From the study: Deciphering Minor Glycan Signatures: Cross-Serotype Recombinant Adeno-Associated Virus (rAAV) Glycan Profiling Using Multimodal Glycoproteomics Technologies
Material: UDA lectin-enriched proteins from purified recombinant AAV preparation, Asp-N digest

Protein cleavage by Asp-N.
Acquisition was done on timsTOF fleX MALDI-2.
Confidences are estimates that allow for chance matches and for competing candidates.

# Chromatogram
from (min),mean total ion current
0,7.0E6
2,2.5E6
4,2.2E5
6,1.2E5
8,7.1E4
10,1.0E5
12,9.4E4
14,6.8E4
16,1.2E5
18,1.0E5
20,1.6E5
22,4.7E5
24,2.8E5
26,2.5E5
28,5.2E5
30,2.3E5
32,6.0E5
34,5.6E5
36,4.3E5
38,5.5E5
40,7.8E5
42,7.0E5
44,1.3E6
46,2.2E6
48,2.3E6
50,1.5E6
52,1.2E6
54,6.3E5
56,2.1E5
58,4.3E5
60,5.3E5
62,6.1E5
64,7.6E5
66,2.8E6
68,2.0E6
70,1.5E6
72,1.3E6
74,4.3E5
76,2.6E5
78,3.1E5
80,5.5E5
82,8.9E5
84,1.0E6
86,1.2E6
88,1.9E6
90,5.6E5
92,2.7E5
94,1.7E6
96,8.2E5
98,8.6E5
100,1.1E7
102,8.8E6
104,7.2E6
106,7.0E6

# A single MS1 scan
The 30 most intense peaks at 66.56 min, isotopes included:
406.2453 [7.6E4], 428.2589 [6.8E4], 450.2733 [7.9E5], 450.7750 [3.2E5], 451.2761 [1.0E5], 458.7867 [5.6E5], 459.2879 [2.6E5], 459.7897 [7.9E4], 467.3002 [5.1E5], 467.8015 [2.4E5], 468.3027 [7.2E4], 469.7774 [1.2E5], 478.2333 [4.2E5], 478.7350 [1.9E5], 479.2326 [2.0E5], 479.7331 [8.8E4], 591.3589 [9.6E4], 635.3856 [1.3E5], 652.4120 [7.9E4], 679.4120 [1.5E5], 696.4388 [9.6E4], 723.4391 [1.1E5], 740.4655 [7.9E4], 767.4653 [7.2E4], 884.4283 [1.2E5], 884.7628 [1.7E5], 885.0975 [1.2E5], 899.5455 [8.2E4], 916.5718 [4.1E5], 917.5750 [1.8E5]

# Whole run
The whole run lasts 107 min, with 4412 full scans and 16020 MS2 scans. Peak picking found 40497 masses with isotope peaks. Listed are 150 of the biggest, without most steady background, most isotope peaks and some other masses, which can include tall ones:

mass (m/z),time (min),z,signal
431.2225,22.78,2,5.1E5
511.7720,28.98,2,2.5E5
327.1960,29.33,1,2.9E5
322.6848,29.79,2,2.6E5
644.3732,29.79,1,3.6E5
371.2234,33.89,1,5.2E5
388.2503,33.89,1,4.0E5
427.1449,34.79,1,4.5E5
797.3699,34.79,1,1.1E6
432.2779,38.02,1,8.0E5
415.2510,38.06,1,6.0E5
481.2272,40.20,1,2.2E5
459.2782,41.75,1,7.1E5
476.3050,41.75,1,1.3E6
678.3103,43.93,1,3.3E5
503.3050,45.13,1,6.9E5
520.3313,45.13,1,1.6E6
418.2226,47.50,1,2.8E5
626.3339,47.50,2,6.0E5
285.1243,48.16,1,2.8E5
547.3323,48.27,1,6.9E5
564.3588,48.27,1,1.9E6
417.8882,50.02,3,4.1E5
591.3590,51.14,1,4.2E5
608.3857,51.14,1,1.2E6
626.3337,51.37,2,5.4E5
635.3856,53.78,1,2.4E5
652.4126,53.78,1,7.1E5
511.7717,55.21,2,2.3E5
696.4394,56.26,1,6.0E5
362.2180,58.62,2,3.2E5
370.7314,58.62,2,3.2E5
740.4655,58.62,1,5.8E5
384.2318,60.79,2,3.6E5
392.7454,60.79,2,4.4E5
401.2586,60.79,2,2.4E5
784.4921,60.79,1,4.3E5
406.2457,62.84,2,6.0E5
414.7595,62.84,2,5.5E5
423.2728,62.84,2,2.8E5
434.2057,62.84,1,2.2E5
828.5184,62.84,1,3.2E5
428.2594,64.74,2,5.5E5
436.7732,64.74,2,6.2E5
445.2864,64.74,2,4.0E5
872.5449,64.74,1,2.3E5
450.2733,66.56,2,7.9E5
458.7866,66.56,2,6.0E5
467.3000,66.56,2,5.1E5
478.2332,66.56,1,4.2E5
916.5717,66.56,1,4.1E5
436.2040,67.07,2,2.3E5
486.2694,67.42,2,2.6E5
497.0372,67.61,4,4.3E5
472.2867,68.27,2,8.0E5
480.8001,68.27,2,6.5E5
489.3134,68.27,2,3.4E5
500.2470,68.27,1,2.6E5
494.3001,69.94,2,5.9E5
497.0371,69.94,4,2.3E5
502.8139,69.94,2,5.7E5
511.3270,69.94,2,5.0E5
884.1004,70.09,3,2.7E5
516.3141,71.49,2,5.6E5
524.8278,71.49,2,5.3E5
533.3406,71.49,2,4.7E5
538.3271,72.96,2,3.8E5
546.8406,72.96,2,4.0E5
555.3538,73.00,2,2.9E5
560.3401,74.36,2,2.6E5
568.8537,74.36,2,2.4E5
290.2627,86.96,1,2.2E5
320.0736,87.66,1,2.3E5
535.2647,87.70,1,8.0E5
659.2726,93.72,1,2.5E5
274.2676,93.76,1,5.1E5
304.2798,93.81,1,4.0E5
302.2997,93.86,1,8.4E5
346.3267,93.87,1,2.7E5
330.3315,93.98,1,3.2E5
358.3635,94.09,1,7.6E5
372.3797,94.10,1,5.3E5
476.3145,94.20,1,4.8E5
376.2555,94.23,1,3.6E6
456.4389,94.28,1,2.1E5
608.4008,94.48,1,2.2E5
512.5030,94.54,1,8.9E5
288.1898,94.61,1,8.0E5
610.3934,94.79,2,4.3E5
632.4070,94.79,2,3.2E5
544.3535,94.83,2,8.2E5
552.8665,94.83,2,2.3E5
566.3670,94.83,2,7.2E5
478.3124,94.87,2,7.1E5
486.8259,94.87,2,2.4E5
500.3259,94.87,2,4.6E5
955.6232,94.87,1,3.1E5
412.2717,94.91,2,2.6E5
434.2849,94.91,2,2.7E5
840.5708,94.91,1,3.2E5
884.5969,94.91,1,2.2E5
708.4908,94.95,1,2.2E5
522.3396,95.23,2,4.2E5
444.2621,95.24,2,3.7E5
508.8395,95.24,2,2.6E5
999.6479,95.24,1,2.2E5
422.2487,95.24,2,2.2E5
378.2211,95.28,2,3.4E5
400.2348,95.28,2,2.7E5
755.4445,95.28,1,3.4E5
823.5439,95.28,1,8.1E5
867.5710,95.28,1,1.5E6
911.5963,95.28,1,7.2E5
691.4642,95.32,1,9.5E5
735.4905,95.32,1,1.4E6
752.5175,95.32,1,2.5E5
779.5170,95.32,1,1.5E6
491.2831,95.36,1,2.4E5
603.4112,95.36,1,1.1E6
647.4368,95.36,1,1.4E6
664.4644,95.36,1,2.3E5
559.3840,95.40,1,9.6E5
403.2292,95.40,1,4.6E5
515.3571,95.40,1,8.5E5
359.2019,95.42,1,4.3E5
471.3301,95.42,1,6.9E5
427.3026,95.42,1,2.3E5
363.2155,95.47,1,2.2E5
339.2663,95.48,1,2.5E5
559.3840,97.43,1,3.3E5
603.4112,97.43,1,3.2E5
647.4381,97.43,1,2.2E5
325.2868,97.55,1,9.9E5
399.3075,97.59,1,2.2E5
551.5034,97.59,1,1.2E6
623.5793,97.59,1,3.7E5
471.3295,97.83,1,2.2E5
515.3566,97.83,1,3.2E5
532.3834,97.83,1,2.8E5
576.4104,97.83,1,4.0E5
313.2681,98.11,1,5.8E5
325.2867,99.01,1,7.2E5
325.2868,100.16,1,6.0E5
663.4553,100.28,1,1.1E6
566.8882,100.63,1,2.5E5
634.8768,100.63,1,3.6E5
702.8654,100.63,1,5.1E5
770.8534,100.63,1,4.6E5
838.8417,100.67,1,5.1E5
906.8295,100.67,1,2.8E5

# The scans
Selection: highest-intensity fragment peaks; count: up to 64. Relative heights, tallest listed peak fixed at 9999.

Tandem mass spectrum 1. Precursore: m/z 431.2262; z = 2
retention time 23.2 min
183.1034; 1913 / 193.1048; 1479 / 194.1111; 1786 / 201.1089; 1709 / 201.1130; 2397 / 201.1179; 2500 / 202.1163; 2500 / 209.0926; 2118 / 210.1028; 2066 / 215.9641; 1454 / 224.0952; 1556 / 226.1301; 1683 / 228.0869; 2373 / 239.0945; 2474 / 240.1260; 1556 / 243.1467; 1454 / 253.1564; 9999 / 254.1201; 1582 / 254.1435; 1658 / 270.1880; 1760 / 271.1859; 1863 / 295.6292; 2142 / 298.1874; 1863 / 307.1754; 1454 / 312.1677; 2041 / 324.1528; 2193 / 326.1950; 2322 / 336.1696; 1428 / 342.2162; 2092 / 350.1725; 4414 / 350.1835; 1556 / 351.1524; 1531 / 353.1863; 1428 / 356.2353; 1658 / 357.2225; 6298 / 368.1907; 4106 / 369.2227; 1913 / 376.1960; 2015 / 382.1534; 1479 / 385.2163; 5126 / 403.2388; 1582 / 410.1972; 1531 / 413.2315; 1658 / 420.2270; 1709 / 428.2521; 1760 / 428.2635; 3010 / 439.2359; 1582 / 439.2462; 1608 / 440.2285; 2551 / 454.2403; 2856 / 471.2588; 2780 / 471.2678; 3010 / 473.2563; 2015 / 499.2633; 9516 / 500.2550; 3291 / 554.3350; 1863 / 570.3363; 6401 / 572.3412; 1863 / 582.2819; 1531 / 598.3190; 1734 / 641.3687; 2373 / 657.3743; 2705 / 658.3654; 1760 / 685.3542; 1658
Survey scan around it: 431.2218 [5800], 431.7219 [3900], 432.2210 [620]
Peak assignments:
b3	385.2163
b4	499.2633
b5	598.3190
b6	685.3542
b3-17	368.1907
a3	357.2225
a4	471.2678
a5	570.3363
Proposed peptide: DLRNVSTG
Estimated confidence: leaning

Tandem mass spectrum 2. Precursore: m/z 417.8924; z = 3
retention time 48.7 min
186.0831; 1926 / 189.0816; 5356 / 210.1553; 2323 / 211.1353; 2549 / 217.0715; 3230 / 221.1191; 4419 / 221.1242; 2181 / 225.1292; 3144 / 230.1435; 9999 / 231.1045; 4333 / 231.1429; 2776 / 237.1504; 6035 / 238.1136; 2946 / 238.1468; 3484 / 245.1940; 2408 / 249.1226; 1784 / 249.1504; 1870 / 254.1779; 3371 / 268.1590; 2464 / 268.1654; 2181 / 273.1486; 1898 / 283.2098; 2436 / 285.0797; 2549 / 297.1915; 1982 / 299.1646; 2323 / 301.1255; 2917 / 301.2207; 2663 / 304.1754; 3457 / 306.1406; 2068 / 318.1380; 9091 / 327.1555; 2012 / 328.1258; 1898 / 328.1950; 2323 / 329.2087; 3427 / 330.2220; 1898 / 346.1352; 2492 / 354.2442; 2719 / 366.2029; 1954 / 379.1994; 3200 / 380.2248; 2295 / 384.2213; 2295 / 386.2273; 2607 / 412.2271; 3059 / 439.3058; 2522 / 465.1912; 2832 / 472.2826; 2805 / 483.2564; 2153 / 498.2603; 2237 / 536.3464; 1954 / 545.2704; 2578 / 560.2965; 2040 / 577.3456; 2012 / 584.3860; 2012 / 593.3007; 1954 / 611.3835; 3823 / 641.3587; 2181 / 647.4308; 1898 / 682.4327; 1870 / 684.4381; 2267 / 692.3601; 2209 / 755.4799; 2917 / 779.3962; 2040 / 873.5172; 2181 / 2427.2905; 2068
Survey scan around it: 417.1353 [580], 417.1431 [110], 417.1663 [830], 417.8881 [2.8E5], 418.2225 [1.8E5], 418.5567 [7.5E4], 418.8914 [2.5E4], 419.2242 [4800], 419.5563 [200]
Peak assignments:
y6	560.2965
b4	465.1912
b5	593.3007
b6	692.3601
y7-18	641.3587
b3-18	346.1352
Proposed peptide: DTFTKVKPSAAS
Estimated confidence: doubtful

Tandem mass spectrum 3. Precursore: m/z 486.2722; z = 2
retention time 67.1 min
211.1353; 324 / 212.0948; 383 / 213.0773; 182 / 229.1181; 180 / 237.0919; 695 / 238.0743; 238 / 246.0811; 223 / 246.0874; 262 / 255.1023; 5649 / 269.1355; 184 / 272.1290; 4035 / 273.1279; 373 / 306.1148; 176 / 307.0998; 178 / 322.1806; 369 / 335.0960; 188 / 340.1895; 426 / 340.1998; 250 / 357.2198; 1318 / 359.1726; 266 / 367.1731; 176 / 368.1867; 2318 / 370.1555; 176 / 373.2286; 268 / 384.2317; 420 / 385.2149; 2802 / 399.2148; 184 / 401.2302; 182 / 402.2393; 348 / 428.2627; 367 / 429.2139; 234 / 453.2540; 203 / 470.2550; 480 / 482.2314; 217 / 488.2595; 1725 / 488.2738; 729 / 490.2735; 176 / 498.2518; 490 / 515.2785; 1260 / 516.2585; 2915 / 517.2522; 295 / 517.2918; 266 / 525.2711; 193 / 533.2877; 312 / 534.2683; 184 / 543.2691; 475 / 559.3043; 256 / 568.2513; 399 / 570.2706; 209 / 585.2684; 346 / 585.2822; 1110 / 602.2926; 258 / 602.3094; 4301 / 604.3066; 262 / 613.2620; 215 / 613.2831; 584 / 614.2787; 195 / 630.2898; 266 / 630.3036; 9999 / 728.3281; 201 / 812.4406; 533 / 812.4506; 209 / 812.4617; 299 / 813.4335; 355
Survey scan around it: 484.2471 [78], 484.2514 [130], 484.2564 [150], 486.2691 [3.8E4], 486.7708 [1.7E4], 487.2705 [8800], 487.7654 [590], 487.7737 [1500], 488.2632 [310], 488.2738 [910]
Peak assignments:
b3	385.2149
b4	516.2585
b5	630.3036
b3-17	368.1867
b4-18	498.2518
b5-17	613.2831
a3	357.2198
a5	602.3094
internal LMN	359.1726
internal RLM	401.2302
internal RLMN	515.2785
Proposed peptide: DRLMNPLI
Estimated confidence: leaning

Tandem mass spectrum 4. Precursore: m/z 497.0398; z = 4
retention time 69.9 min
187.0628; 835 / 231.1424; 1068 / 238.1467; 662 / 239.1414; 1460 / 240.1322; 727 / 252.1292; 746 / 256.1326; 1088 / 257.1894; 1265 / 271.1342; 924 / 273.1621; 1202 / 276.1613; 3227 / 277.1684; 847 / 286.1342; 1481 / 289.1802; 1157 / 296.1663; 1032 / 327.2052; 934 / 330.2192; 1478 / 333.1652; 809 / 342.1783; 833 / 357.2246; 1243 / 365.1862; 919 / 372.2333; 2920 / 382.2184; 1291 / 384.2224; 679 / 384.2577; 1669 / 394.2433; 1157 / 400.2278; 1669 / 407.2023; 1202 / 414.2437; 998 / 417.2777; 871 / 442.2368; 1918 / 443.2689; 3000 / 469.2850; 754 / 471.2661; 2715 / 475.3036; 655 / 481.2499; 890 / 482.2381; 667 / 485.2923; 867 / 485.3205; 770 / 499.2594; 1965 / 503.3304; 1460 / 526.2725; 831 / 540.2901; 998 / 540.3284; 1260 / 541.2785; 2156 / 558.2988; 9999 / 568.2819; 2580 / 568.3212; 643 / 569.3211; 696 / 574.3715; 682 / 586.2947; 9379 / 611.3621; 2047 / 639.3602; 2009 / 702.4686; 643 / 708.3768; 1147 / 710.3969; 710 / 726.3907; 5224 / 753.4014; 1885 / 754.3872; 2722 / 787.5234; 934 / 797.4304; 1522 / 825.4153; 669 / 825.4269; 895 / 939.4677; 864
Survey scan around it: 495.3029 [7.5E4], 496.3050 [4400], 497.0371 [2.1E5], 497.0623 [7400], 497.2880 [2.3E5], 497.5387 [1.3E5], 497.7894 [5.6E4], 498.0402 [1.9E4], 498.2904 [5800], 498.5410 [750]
Peak assignments:
y4	417.2777
b3	286.1342
b4	442.2368
b5	499.2594
b6	586.2947
b7^2	342.1783
b8	754.3872
b9	825.4269
b10	939.4677
b5-18	481.2499
b5-17	482.2381
b6-18	568.2819
a4	414.2437
a5	471.2661
a6	558.2988
a8	726.3907
a9	797.4304
internal PAA	240.1322
internal VGVK	384.2577
internal VRGS	400.2278
internal FKKA	475.3036
internal KVFK	503.3304
Proposed peptide: DAVRGSPAANVGVKVFKKAA
Estimated confidence: fairly confident

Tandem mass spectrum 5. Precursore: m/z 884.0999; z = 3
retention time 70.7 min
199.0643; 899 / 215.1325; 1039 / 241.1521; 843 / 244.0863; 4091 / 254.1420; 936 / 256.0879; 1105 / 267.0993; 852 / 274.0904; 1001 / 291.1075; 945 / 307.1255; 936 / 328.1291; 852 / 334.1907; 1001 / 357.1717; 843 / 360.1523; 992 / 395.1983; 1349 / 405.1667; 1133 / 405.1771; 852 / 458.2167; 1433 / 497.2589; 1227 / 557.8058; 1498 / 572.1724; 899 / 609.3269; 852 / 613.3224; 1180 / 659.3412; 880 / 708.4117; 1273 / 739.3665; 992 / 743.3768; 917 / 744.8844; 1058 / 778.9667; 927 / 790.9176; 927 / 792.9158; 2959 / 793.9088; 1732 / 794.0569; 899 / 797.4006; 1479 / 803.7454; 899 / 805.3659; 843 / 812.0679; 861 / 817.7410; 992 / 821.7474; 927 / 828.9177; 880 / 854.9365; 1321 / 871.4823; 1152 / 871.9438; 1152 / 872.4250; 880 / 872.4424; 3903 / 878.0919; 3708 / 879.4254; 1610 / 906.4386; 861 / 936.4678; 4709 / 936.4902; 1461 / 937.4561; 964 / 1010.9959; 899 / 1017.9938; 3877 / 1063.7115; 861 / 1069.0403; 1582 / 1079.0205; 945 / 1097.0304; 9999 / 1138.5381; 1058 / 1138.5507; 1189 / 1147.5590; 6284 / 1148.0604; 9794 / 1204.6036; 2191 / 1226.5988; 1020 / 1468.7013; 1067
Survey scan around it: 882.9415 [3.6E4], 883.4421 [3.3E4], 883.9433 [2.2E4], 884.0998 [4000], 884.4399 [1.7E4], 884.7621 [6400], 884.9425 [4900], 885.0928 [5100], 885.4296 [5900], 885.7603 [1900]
Peak assignments:
y3	395.1983
y5	609.3269
y6	708.4117
y7	871.4823
y9^2	557.8058
y13^2	743.3768
y14^2	792.9158
y16^2	871.9438
y17^2	936.4678
y18^2	1017.9938
y20^2	1097.0304
y21^2	1147.5590
b4	357.1717
b5	458.2167
y10-17	1226.5988
y10-18^2	613.3224
y13-17	1468.7013
y21-18^2	1138.5507
b23-18^2	1148.0604
prec-18^3	878.0919
Proposed peptide: DGALTGTYESAVGNAESRYVLTGRY
Estimated confidence: confident

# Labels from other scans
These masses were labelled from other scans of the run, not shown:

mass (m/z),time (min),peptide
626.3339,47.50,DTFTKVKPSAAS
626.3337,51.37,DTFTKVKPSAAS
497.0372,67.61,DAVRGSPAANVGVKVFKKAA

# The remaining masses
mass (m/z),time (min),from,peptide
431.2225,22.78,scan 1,DLRNVSTG (uncertain)
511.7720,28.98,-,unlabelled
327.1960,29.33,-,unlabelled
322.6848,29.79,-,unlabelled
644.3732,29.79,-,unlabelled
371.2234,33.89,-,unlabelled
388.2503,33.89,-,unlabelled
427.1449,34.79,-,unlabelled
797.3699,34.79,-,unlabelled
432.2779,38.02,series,"likely an ethoxylated polymer, in a series 44.026 Da apart in neutral mass"
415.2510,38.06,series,"likely an ethoxylated polymer, in a series 44.026 Da apart in neutral mass"
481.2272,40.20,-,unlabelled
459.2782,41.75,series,"likely an ethoxylated polymer, in a series 44.026 Da apart in neutral mass"
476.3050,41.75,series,"likely an ethoxylated polymer, in a series 44.026 Da apart in neutral mass"
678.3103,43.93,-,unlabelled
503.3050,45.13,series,"likely an ethoxylated polymer, in a series 44.026 Da apart in neutral mass"
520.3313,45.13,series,"likely an ethoxylated polymer, in a series 44.026 Da apart in neutral mass"
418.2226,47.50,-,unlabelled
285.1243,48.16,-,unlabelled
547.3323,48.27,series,"likely an ethoxylated polymer, in a series 44.026 Da apart in neutral mass"
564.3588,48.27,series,"likely an ethoxylated polymer, in a series 44.026 Da apart in neutral mass"
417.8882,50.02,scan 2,DTFTKVKPSAAS (only a guess)
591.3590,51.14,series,"likely an ethoxylated polymer, in a series 44.026 Da apart in neutral mass"
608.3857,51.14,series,"likely an ethoxylated polymer, in a series 44.026 Da apart in neutral mass"
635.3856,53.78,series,"likely an ethoxylated polymer, in a series 44.026 Da apart in neutral mass"
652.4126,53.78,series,"likely an ethoxylated polymer, in a series 44.026 Da apart in neutral mass"
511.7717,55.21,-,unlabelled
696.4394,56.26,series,"likely an ethoxylated polymer, in a series 44.026 Da apart in neutral mass"
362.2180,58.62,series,"likely an ethoxylated polymer, in a series 44.026 Da apart in neutral mass"
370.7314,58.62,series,"likely an ethoxylated polymer, in a series 44.026 Da apart in neutral mass"
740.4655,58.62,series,"likely an ethoxylated polymer, in a series 44.026 Da apart in neutral mass"
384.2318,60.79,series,"likely an ethoxylated polymer, in a series 44.026 Da apart in neutral mass"
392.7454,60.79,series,"likely an ethoxylated polymer, in a series 44.026 Da apart in neutral mass"
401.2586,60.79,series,"likely an ethoxylated polymer, in a series 44.026 Da apart in neutral mass"
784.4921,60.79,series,"likely an ethoxylated polymer, in a series 44.026 Da apart in neutral mass"
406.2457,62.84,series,"likely an ethoxylated polymer, in a series 44.026 Da apart in neutral mass"
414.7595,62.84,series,"likely an ethoxylated polymer, in a series 44.026 Da apart in neutral mass"
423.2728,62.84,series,"likely an ethoxylated polymer, in a series 44.026 Da apart in neutral mass"
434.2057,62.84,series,"likely an ethoxylated polymer, in a series 44.026 Da apart in neutral mass"
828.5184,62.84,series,"likely an ethoxylated polymer, in a series 44.026 Da apart in neutral mass"
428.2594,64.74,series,"likely an ethoxylated polymer, in a series 44.026 Da apart in neutral mass"
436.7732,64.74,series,"likely an ethoxylated polymer, in a series 44.026 Da apart in neutral mass"
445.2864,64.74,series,"likely an ethoxylated polymer, in a series 44.026 Da apart in neutral mass"
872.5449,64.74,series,"likely an ethoxylated polymer, in a series 44.026 Da apart in neutral mass"
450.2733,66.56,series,"likely an ethoxylated polymer, in a series 44.026 Da apart in neutral mass"
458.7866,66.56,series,"likely an ethoxylated polymer, in a series 44.026 Da apart in neutral mass"
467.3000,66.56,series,"likely an ethoxylated polymer, in a series 44.026 Da apart in neutral mass"
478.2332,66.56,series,"likely an ethoxylated polymer, in a series 44.026 Da apart in neutral mass"
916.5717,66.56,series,"likely an ethoxylated polymer, in a series 44.026 Da apart in neutral mass"
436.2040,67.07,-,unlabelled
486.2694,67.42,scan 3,DRLMNPLI (uncertain)
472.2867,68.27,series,"likely an ethoxylated polymer, in a series 44.026 Da apart in neutral mass"
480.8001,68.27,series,"likely an ethoxylated polymer, in a series 44.026 Da apart in neutral mass"
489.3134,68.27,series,"likely an ethoxylated polymer, in a series 44.026 Da apart in neutral mass"
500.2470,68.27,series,"likely an ethoxylated polymer, in a series 44.026 Da apart in neutral mass"
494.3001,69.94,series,"likely an ethoxylated polymer, in a series 44.026 Da apart in neutral mass"
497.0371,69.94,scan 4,DAVRGSPAANVGVKVFKKAA
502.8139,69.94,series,"likely an ethoxylated polymer, in a series 44.026 Da apart in neutral mass"
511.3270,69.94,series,"likely an ethoxylated polymer, in a series 44.026 Da apart in neutral mass"
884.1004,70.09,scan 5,DGALTGTYESAVGNAESRYVLTGRY
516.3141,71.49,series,"likely an ethoxylated polymer, in a series 44.026 Da apart in neutral mass"
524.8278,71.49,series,"likely an ethoxylated polymer, in a series 44.026 Da apart in neutral mass"
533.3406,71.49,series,"likely an ethoxylated polymer, in a series 44.026 Da apart in neutral mass"
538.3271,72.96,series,"likely an ethoxylated polymer, in a series 44.026 Da apart in neutral mass"
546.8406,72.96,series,"likely an ethoxylated polymer, in a series 44.026 Da apart in neutral mass"
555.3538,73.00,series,"likely an ethoxylated polymer, in a series 44.026 Da apart in neutral mass"
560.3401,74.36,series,"likely an ethoxylated polymer, in a series 44.026 Da apart in neutral mass"
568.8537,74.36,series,"likely an ethoxylated polymer, in a series 44.026 Da apart in neutral mass"
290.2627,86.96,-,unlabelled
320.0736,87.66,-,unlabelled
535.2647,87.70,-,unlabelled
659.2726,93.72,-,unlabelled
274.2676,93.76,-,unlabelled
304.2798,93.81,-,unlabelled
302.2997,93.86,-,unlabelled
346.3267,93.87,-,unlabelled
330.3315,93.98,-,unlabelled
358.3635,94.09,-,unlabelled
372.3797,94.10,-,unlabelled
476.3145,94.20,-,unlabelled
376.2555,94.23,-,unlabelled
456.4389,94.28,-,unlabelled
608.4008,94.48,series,"likely an ethoxylated polymer, in a series 44.026 Da apart in neutral mass"
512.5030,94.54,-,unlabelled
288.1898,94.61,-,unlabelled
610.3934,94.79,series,"likely an ethoxylated polymer, in a series 44.026 Da apart in neutral mass"
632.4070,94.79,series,"likely an ethoxylated polymer, in a series 44.026 Da apart in neutral mass"
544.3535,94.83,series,"likely an ethoxylated polymer, in a series 44.026 Da apart in neutral mass"
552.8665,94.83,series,"likely an ethoxylated polymer, in a series 44.026 Da apart in neutral mass"
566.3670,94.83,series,"likely an ethoxylated polymer, in a series 44.026 Da apart in neutral mass"
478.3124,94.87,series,"likely an ethoxylated polymer, in a series 44.026 Da apart in neutral mass"
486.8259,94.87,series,"likely an ethoxylated polymer, in a series 44.026 Da apart in neutral mass"
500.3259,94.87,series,"likely an ethoxylated polymer, in a series 44.026 Da apart in neutral mass"
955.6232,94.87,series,"likely an ethoxylated polymer, in a series 44.026 Da apart in neutral mass"
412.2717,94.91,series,"likely an ethoxylated polymer, in a series 44.026 Da apart in neutral mass"
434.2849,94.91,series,"likely an ethoxylated polymer, in a series 44.026 Da apart in neutral mass"
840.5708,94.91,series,"likely an ethoxylated polymer, in a series 44.026 Da apart in neutral mass"
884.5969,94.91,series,"likely an ethoxylated polymer, in a series 44.026 Da apart in neutral mass"
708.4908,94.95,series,"likely an ethoxylated polymer, in a series 44.026 Da apart in neutral mass"
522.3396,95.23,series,"likely an ethoxylated polymer, in a series 44.026 Da apart in neutral mass"
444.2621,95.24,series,"likely an ethoxylated polymer, in a series 44.026 Da apart in neutral mass"
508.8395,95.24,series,"likely an ethoxylated polymer, in a series 44.026 Da apart in neutral mass"
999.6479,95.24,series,"likely an ethoxylated polymer, in a series 44.026 Da apart in neutral mass"
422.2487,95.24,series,"likely an ethoxylated polymer, in a series 44.026 Da apart in neutral mass"
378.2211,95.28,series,"likely an ethoxylated polymer, in a series 44.026 Da apart in neutral mass"
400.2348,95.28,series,"likely an ethoxylated polymer, in a series 44.026 Da apart in neutral mass"
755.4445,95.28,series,"likely an ethoxylated polymer, in a series 44.026 Da apart in neutral mass"
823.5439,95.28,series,"likely an ethoxylated polymer, in a series 44.026 Da apart in neutral mass"
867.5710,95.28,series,"likely an ethoxylated polymer, in a series 44.026 Da apart in neutral mass"
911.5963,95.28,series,"likely an ethoxylated polymer, in a series 44.026 Da apart in neutral mass"
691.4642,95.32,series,"likely an ethoxylated polymer, in a series 44.026 Da apart in neutral mass"
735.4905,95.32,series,"likely an ethoxylated polymer, in a series 44.026 Da apart in neutral mass"
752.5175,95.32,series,"likely an ethoxylated polymer, in a series 44.026 Da apart in neutral mass"
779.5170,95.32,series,"likely an ethoxylated polymer, in a series 44.026 Da apart in neutral mass"
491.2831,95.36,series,"likely an ethoxylated polymer, in a series 44.026 Da apart in neutral mass"
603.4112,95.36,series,"likely an ethoxylated polymer, in a series 44.026 Da apart in neutral mass"
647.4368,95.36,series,"likely an ethoxylated polymer, in a series 44.026 Da apart in neutral mass"
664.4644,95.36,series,"likely an ethoxylated polymer, in a series 44.026 Da apart in neutral mass"
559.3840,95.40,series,"likely an ethoxylated polymer, in a series 44.026 Da apart in neutral mass"
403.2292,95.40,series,"likely an ethoxylated polymer, in a series 44.026 Da apart in neutral mass"
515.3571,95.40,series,"likely an ethoxylated polymer, in a series 44.026 Da apart in neutral mass"
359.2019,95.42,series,"likely an ethoxylated polymer, in a series 44.026 Da apart in neutral mass"
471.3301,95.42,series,"likely an ethoxylated polymer, in a series 44.026 Da apart in neutral mass"
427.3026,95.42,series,"likely an ethoxylated polymer, in a series 44.026 Da apart in neutral mass"
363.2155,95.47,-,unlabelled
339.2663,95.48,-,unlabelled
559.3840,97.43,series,"likely an ethoxylated polymer, in a series 44.026 Da apart in neutral mass"
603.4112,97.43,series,"likely an ethoxylated polymer, in a series 44.026 Da apart in neutral mass"
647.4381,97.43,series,"likely an ethoxylated polymer, in a series 44.026 Da apart in neutral mass"
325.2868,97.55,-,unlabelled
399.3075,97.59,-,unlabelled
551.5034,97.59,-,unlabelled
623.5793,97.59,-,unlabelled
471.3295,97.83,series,"likely an ethoxylated polymer, in a series 44.026 Da apart in neutral mass"
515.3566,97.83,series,"likely an ethoxylated polymer, in a series 44.026 Da apart in neutral mass"
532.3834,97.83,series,"likely an ethoxylated polymer, in a series 44.026 Da apart in neutral mass"
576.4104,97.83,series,"likely an ethoxylated polymer, in a series 44.026 Da apart in neutral mass"
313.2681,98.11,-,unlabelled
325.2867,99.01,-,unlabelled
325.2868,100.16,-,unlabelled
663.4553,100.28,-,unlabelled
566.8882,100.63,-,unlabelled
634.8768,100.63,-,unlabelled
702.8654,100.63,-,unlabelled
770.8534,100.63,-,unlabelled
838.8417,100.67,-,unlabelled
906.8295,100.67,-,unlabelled